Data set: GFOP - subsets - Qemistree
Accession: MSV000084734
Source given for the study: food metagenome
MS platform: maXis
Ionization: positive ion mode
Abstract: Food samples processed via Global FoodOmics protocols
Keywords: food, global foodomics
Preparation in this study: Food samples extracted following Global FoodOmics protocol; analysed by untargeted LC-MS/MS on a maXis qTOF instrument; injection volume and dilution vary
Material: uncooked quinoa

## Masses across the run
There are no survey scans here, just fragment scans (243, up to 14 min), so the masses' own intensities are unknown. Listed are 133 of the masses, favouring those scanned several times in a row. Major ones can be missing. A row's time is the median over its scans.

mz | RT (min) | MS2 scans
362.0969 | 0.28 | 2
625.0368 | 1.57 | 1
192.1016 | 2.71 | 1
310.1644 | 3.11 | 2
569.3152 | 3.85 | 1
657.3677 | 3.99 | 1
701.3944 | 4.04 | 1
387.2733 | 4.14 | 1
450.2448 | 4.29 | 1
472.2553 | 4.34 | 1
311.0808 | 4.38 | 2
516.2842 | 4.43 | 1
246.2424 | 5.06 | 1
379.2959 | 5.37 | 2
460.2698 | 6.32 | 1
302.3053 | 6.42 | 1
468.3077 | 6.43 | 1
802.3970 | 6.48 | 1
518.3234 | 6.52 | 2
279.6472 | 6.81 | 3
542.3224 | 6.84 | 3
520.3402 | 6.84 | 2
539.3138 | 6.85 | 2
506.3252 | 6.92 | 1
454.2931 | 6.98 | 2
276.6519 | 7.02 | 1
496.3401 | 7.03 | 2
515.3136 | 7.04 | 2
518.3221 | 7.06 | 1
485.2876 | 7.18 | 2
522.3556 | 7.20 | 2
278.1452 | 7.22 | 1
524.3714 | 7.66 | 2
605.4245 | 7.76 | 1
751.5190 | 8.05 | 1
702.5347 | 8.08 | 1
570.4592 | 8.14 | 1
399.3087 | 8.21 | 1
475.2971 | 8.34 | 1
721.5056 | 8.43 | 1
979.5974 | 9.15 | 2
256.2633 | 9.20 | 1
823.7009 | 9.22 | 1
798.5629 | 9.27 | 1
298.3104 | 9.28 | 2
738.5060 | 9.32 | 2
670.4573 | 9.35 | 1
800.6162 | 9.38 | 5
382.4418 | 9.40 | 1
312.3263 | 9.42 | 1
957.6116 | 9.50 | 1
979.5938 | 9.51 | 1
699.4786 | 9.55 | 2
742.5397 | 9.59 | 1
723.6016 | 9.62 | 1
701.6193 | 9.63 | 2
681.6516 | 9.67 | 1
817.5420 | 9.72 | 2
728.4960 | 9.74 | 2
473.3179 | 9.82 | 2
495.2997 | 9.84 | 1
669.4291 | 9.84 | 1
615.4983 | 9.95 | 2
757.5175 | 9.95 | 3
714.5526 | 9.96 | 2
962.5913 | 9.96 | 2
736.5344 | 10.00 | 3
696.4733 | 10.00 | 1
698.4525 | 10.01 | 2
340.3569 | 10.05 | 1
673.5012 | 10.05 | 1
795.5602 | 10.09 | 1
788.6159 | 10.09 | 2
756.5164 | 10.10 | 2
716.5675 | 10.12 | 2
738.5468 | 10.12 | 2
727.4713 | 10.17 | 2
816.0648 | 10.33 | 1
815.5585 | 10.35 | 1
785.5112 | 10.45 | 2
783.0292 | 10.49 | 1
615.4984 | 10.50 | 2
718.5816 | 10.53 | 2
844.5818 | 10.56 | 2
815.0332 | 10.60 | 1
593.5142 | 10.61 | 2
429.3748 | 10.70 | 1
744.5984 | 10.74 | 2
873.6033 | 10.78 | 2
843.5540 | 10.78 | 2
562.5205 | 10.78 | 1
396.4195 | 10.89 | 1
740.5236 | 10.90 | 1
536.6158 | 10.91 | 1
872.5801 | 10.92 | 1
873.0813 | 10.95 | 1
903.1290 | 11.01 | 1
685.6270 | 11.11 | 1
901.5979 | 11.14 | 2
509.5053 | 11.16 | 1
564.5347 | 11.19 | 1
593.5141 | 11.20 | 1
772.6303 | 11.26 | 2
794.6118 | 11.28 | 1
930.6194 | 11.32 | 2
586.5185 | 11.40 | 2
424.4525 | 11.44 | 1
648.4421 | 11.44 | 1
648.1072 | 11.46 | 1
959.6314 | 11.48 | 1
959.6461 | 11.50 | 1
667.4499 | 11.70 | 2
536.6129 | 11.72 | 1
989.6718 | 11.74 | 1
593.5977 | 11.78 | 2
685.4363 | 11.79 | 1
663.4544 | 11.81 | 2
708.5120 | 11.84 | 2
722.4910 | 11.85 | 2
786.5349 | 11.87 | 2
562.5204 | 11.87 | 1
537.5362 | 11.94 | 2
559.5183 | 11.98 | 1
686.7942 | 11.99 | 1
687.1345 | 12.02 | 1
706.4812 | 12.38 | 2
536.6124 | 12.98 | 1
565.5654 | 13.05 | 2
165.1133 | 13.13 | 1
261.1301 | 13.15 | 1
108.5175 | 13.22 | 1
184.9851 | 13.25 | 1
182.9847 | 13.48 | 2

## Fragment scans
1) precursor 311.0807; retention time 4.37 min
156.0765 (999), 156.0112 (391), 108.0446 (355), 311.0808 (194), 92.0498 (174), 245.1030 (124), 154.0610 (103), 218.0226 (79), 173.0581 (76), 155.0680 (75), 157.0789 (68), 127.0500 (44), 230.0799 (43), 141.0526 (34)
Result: Likely Sulfadimethoxine, COc1cc(NS(=O)(=O)c2ccc(N)cc2)nc(OC)n1 (C12H14N4O4S, [M+H]+). Likely class: Benzene and substituted derivatives.
Chance of each structure for C12H14N4O4S [M+H]+:
Sulfadimethoxine, COc1cc(NS(=O)(=O)c2ccc(N)cc2)nc(OC)n1: 0.79
sulphamoprine, COc1cc(OC)nc(NS(=O)(=O)c2ccc(N)cc2)n1: 0.09
Sulfadoxine, COc1ncnc(NS(=O)(=O)c2ccc(N)cc2)c1OC: 0.05
not listed: 0.07
Assigned peaks:
92.0498 C6H6N+ (piece *c1ccc(N)cc1)
108.0446 C6H6NO+
127.0500 C5H7N2O2+
154.0610 C6H8N3O2+ (piece *Nc1cc(OC)nc(OC)n1)
156.0112 C6H6NO2S+ (piece *S(=O)(=O)c1ccc(N)cc1)
156.0765 C6H10N3O2+ (piece *Nc1cc(OC)nc(OC)n1)
218.0226 C6H8N3O4S+ (piece *S(=O)(=O)Nc1cc(OC)nc(OC)n1)
245.1030 C12H13N4O2+
311.0808 C12H15N4O4S+ (precursor)

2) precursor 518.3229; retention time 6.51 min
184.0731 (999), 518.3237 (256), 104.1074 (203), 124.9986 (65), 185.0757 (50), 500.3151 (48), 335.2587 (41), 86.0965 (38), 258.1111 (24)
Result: Fragments are those of a lysophosphatidylcholine. Mass fits LPC 18:3, C26H48NO7P, as [M+H]+.
Assigned peaks:
104.1074 C5H14NO+
184.0731 C5H15NO4P+
335.2587 C21H35O3+
500.3151 C26H47NO6P+
518.3237 C26H49NO7P+ (precursor)

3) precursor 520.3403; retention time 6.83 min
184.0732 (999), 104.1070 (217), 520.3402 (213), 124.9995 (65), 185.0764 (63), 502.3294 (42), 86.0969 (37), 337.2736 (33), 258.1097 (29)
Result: LPC 18:2, C26H50NO7P, [M+H]+; lysophosphatidylcholine by its class-specific fragments.
Assigned peaks:
104.1070 C5H14NO+
124.9995 C2H6O4P+
184.0732 C5H15NO4P+
502.3294 C26H49NO6P+
520.3402 C26H51NO7P+ (precursor)

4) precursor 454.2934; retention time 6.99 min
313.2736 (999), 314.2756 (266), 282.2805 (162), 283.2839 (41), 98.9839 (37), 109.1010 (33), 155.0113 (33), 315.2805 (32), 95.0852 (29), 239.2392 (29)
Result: Lipid: LPE 16:0 (C21H44NO7P, [M+H]+).
Assigned peaks:
282.2805 C18H36NO+
313.2736 C19H37O3+

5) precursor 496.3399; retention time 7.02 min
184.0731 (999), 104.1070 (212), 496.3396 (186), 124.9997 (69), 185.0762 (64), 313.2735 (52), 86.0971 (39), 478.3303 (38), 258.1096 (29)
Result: LPC 16:0, C24H50NO7P, [M+H]+; lysophosphatidylcholine by its class-specific fragments.
Assigned peaks:
104.1070 C5H14NO+
124.9997 C2H6O4P+
184.0731 C5H15NO4P+
313.2735 C19H37O3+
496.3396 C24H51NO7P+ (precursor)

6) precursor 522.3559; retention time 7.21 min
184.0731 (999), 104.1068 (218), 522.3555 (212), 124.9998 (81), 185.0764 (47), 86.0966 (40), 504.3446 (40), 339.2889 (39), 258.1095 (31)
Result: LPC 18:1, C26H52NO7P, [M+H]+; lysophosphatidylcholine by its class-specific fragments. The chain is known only by its carbons and double bonds.
Assigned peaks:
104.1068 C5H14NO+
124.9998 C2H6O4P+
184.0731 C5H15NO4P+
522.3555 C26H53NO7P+ (precursor)

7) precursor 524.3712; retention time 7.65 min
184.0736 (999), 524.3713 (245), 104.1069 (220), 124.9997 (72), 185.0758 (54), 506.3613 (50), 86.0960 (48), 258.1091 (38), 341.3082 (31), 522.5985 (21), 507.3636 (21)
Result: Level 3: LPC 18:0 | C26H54NO7P | [M+H]+.
Assigned peaks:
86.0960 C5H12N+
104.1069 C5H14NO+
124.9997 C2H6O4P+
184.0736 C5H15NO4P+
506.3613 C26H53NO6P+
524.3713 C26H55NO7P+ (precursor)

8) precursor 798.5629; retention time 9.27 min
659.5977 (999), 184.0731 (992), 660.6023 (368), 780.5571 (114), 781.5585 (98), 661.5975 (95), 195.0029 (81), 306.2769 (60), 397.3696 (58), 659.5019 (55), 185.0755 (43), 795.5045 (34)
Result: [M+H]+ of PC 36:4;O, C44H80NO9P.
Assigned peaks:
184.0731 C5H15NO4P+
659.5019 C37H72O7P+
659.5977 C43H79O4+
780.5571 C44H79NO8P+

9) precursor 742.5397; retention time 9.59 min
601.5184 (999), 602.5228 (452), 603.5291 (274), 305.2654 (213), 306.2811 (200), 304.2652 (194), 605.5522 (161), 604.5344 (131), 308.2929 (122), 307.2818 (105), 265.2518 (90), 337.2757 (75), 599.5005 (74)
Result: Level 3: PE 36:3 | C41H76NO8P | [M+H]+.
Assigned peaks:
265.2518 C18H33O+
599.5005 C39H67O4+
601.5184 C39H69O4+
605.5522 C39H73O4+

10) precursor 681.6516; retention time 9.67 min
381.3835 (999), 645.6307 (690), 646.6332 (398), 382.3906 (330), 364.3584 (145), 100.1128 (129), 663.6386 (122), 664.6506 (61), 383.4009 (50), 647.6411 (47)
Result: Tentatively CCCCCCC(O)CCCCCCCCCCC(=O)NCCCCCCNC(=O)CCCCCCCCCCC(O)CCCCCC or a related isomer (C42H84N2O4, [M+H]+). Likely class: Fatty Acyls.
Assigned peaks:
100.1128 C6H14N+
364.3584 C24H46NO+
381.3835 C24H49N2O+
383.4009 C24H51N2O+
645.6307 C42H81N2O2+
663.6386 C42H83N2O3+

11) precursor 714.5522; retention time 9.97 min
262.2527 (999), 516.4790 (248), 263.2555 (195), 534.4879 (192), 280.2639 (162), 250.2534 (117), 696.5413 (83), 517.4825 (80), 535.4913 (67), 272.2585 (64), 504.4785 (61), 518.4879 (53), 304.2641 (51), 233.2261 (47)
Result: A weak lead: HexCer 34:2;O3, C40H75NO9, [M+H]+.
Assigned peaks:
233.2261 C17H29+
250.2534 C17H32N+
262.2527 C18H32N+
272.2585 C16H34NO2+
280.2639 C18H34NO+
304.2641 C20H34NO+
504.4785 C33H62NO2+
516.4790 C34H62NO2+
534.4879 C34H64NO3+
696.5413 C40H74NO8+

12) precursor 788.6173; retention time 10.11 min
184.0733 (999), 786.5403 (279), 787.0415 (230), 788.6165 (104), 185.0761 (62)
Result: phosphatidylcholine; PC 36:1; C44H86NO8P; [M+H]+.
Assigned peaks:
184.0733 C5H15NO4P+
788.6165 C44H87NO8P+ (precursor)

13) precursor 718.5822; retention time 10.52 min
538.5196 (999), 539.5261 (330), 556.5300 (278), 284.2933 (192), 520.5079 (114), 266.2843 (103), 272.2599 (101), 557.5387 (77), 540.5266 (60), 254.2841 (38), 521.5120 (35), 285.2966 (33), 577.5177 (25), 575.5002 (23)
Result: Probably HexCer 34:0;O3, C40H79NO9, as [M+H]+.
Assigned peaks:
266.2843 C18H36N+
284.2933 C18H38NO+
520.5079 C34H66NO2+
538.5196 C34H68NO3+
556.5300 C34H70NO4+

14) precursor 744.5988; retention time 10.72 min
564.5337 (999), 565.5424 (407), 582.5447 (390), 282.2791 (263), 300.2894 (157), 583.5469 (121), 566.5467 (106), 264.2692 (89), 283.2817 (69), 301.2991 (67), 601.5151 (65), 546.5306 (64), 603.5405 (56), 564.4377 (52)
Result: [M+H]+ of HexCer 36:1;O3, C42H81NO9.
Assigned peaks:
264.2692 C18H34N+
282.2791 C18H36NO+
300.2894 C18H38NO2+
564.5337 C36H70NO3+
582.5447 C36H72NO4+

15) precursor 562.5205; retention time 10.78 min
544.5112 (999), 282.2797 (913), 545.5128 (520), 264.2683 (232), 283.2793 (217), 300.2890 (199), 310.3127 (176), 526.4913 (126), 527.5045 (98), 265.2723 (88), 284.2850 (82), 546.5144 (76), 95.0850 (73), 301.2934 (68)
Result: A weak lead: Cer 36:3;O2, C36H67NO3, [M+H]+.
Assigned peaks:
95.0850 C7H11+
264.2683 C18H34N+
282.2797 C18H36NO+
300.2890 C18H38NO2+
544.5112 C36H66NO2+

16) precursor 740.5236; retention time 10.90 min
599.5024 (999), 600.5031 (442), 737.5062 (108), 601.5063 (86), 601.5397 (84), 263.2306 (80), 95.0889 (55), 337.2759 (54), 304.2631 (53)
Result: Fragments are those of a phosphatidylethanolamine. Mass fits PE 36:4, C41H74NO8P, as [M+H]+.
Assigned peaks:
304.2631 C20H34NO+
599.5024 C39H67O4+

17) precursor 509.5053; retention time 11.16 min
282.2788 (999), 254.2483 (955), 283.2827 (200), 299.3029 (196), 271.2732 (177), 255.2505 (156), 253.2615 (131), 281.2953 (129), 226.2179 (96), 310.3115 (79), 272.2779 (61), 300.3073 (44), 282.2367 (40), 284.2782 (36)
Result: Tentatively N-[2-(tetradecanoylamino)ethyl]hexadecanamide, CCCCCCCCCCCCCCCC(=O)NCCNC(=O)CCCCCCCCCCCCC or a related isomer (C32H64N2O2, [M+H]+). Likely class: Fatty Acyls.
Assigned peaks:
254.2483 C16H32NO+
271.2732 C16H35N2O+
281.2953 C18H37N2+
282.2788 C18H36NO+
310.3115 C20H40NO+

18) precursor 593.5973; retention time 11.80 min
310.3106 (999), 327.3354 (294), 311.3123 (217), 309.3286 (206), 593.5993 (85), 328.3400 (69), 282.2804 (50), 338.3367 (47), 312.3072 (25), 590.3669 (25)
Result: Likely CCCCCCCCCCCCCCCCCC(=O)NCCNC(=O)CCCCCCCCCCCCCCCCC or a close isomer (C38H76N2O2, [M+H]+). Likely class: Fatty Acyls.
Assigned peaks:
282.2804 C18H36NO+
310.3106 C20H40NO+
327.3354 C20H43N2O+
593.5993 C38H77N2O2+ (precursor)

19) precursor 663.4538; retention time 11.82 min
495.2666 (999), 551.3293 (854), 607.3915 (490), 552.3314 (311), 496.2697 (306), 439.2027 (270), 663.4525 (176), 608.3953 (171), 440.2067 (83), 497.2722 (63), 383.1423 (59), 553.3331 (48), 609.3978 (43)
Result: Tris(2,4-di-tert-butylphenyl)phosphate, C42H63O4P, [M+H]+, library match (level 2). SMILES CC(C)(C)c1ccc(OP(=O)(Oc2ccc(C(C)(C)C)cc2C(C)(C)C)Oc2ccc(C(C)(C)C)cc2C(C)(C)C)c(C(C)(C)C)c1.
Assigned peaks:
383.1423 C22H24O4P+
439.2027 C26H32O4P+
495.2666 C30H40O4P+
551.3293 C34H48O4P+
607.3915 C38H56O4P+
663.4525 C42H64O4P+ (precursor)

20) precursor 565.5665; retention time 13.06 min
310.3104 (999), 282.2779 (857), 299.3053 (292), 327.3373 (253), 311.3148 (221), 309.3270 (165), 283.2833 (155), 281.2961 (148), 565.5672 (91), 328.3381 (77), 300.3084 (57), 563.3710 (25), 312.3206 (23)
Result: Tentatively N-[2-(hexadecanoylamino)ethyl]octadecanamide, CCCCCCCCCCCCCCCCCC(=O)NCCNC(=O)CCCCCCCCCCCCCCC or a related isomer (C36H72N2O2, [M+H]+). Likely class: Fatty Acyls.
Assigned peaks:
281.2961 C18H37N2+
282.2779 C18H36NO+
299.3053 C18H39N2O+
309.3270 C20H41N2+
310.3104 C20H40NO+
327.3373 C20H43N2O+
565.5672 C36H73N2O2+ (precursor)

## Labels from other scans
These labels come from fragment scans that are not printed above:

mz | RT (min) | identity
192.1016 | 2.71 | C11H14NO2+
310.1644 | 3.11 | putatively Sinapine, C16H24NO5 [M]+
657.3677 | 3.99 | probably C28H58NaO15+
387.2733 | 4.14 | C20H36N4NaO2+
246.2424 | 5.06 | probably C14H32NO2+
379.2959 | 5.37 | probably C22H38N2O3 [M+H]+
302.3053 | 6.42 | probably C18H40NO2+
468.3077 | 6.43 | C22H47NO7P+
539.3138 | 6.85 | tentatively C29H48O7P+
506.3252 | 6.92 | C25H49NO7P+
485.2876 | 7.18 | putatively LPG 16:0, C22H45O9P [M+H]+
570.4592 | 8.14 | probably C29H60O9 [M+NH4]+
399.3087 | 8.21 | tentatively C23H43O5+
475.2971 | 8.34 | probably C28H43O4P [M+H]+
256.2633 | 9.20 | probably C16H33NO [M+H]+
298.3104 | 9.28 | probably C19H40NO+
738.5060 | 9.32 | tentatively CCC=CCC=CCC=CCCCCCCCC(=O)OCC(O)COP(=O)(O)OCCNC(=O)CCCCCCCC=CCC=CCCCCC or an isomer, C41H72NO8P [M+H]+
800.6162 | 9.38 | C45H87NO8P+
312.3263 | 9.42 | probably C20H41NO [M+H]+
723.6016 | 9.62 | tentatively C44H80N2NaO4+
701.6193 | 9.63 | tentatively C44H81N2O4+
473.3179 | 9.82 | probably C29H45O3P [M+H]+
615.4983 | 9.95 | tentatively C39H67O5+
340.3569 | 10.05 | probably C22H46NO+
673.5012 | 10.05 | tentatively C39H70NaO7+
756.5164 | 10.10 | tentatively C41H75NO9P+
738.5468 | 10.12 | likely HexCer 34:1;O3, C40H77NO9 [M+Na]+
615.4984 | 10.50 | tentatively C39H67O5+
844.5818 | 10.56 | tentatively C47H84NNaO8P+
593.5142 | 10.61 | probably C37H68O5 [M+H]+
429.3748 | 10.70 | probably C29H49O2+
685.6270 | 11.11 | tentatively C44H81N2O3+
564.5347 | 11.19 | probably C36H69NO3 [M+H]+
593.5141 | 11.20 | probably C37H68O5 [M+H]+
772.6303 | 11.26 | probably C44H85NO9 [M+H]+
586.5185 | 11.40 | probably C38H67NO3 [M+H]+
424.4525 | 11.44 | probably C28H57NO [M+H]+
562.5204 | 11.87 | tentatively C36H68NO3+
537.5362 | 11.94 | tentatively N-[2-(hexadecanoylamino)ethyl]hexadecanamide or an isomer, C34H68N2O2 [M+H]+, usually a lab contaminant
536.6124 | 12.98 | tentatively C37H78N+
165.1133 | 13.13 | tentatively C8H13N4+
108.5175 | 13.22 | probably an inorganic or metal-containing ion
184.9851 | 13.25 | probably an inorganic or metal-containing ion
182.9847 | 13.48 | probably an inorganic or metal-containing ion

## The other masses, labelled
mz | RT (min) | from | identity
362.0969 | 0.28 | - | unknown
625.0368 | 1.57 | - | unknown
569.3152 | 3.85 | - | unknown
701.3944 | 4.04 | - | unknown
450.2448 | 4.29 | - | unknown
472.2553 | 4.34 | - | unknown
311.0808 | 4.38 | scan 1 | likely Sulfadimethoxine, C12H14N4O4S [M+H]+, often an added standard
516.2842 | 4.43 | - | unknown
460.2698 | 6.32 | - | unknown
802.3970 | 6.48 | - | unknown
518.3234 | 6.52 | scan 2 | LPC 18:3, C26H48NO7P [M+H]+
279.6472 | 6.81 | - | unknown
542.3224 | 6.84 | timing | probably [M+Na]+ of the molecule that gives 520.3402 (LPC 18:2)
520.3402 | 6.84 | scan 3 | LPC 18:2, C26H50NO7P [M+H]+
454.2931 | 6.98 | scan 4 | LPE 16:0, C21H44NO7P [M+H]+
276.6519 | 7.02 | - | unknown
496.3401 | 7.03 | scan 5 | LPC 16:0, C24H50NO7P [M+H]+
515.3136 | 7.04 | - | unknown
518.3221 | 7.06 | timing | probably [M+Na]+ of the molecule that gives 496.3401 (LPC 16:0)
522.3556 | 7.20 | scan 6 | LPC 18:1, C26H52NO7P [M+H]+
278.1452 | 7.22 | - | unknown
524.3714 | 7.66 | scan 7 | LPC 18:0, C26H54NO7P [M+H]+
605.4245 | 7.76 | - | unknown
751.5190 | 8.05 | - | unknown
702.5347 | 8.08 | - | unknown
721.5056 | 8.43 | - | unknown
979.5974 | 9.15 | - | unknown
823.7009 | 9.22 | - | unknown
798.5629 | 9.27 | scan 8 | PC 36:4;O, C44H80NO9P [M+H]+
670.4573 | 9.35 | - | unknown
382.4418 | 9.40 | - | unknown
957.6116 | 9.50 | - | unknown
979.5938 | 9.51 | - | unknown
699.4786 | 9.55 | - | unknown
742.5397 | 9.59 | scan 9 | PE 36:3, C41H76NO8P [M+H]+
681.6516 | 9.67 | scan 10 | tentatively CCCCCCC(O)CCCCCCCCCCC(=O)NCCCCCCNC(=O)CCCCCCCCCCC(O)CCCCCC or an isomer, C42H84N2O4 [M+H]+, usually a lab contaminant
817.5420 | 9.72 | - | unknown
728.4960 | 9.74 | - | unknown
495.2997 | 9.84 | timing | probably [M+Na]+ of the molecule that gives 473.3179 (C29H45O3P)
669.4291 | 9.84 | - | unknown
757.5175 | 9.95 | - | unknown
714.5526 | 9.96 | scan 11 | tentatively HexCer 34:2;O3, C40H75NO9 [M+H]+
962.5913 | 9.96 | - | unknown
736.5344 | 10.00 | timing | probably [M+Na]+ of the molecule that gives 714.5526 (tentatively HexCer 34:2;O3)
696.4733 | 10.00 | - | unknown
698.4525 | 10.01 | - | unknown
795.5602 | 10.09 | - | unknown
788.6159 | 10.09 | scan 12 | PC 36:1, C44H86NO8P [M+H]+
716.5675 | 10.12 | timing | probably [M+H]+ of the molecule that gives 738.5468 (likely HexCer 34:1;O3)
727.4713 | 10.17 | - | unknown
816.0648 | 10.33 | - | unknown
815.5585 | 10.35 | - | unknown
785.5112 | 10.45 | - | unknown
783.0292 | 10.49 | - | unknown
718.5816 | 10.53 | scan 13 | likely HexCer 34:0;O3, C40H79NO9 [M+H]+
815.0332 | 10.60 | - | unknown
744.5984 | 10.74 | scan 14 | HexCer 36:1;O3, C42H81NO9 [M+H]+
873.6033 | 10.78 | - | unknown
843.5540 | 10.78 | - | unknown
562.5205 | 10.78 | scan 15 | tentatively Cer 36:3;O2, C36H67NO3 [M+H]+
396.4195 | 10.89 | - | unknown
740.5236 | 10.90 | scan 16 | PE 36:4, C41H74NO8P [M+H]+
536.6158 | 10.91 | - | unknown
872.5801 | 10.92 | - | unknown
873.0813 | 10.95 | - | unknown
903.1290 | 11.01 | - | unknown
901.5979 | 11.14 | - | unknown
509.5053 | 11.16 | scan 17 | tentatively N-[2-(tetradecanoylamino)ethyl]hexadecanamide or an isomer, C32H64N2O2 [M+H]+, usually a lab contaminant
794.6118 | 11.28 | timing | probably [M+Na]+ of the molecule that gives 772.6303 (C44H85NO9)
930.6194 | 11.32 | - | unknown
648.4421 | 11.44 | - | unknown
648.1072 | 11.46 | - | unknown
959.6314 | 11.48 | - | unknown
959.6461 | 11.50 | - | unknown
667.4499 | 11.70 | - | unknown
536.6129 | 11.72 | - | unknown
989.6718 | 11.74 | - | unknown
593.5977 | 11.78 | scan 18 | likely CCCCCCCCCCCCCCCCCC(=O)NCCNC(=O)CCCCCCCCCCCCCCCCC or an isomer, C38H76N2O2 [M+H]+, usually a lab contaminant
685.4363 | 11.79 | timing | probably [M+Na]+ of the molecule that gives 663.4544 (putatively Tris(2,4-di-tert-butylphenyl)phosphate), usually a lab contaminant
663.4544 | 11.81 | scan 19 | putatively Tris(2,4-di-tert-butylphenyl)phosphate, C42H63O4P [M+H]+, usually a lab contaminant
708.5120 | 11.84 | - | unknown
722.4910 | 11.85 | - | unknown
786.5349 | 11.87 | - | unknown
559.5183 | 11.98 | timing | probably [M+Na]+ of the molecule that gives 537.5362 (tentatively N-[2-(hexadecanoylamino)ethyl]hexadecanamide or an isomer), usually a lab contaminant
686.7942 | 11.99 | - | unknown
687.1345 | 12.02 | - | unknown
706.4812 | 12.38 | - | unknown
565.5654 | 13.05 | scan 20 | tentatively N-[2-(hexadecanoylamino)ethyl]octadecanamide or an isomer, C36H72N2O2 [M+H]+, usually a lab contaminant
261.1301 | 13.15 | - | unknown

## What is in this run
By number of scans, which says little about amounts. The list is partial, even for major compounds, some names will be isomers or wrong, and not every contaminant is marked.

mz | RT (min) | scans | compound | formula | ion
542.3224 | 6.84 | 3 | LPC 18:2 | C26H50NO7P | probably [M+Na]+
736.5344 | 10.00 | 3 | tentatively HexCer 34:2;O3 | C40H75NO9 | probably [M+Na]+
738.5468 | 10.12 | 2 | likely HexCer 34:1;O3 | C40H77NO9 | [M+Na]+
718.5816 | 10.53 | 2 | likely HexCer 34:0;O3 | C40H79NO9 | [M+H]+
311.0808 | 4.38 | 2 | likely Sulfadimethoxine, often an added standard | C12H14N4O4S | [M+H]+
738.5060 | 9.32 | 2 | tentatively CCC=CCC=CCC=CCCCCCCCC(=O)OCC(O)COP(=O)(O)OCCNC(=O)CCCCCCCC=CCC=CCCCCC or an isomer | C41H72NO8P | [M+H]+
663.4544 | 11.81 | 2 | putatively Tris(2,4-di-tert-butylphenyl)phosphate, usually a lab contaminant | C42H63O4P | [M+H]+
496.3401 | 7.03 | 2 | LPC 16:0 | C24H50NO7P | [M+H]+
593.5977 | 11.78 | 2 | likely CCCCCCCCCCCCCCCCCC(=O)NCCNC(=O)CCCCCCCCCCCCCCCCC or an isomer, usually a lab contaminant | C38H76N2O2 | [M+H]+
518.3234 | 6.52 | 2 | LPC 18:3 | C26H48NO7P | [M+H]+
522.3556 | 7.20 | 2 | LPC 18:1 | C26H52NO7P | [M+H]+
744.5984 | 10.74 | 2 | HexCer 36:1;O3 | C42H81NO9 | [M+H]+
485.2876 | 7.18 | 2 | putatively LPG 16:0 | C22H45O9P | [M+H]+
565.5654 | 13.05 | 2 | tentatively N-[2-(hexadecanoylamino)ethyl]octadecanamide or an isomer, usually a lab contaminant | C36H72N2O2 | [M+H]+
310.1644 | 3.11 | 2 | putatively Sinapine | C16H24NO5 | [M]+
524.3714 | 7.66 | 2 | LPC 18:0 | C26H54NO7P | [M+H]+
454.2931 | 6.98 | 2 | LPE 16:0 | C21H44NO7P | [M+H]+
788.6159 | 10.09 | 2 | PC 36:1 | C44H86NO8P | [M+H]+
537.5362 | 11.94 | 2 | tentatively N-[2-(hexadecanoylamino)ethyl]hexadecanamide or an isomer, usually a lab contaminant | C34H68N2O2 | [M+H]+
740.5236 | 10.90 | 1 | PE 36:4 | C41H74NO8P | [M+H]+
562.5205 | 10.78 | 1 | tentatively Cer 36:3;O2 | C36H67NO3 | [M+H]+
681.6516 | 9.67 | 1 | tentatively CCCCCCC(O)CCCCCCCCCCC(=O)NCCCCCCNC(=O)CCCCCCCCCCC(O)CCCCCC or an isomer, usually a lab contaminant | C42H84N2O4 | [M+H]+
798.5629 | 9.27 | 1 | PC 36:4;O | C44H80NO9P | [M+H]+
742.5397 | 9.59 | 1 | PE 36:3 | C41H76NO8P | [M+H]+
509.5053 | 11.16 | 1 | tentatively N-[2-(tetradecanoylamino)ethyl]hexadecanamide or an isomer, usually a lab contaminant | C32H64N2O2 | [M+H]+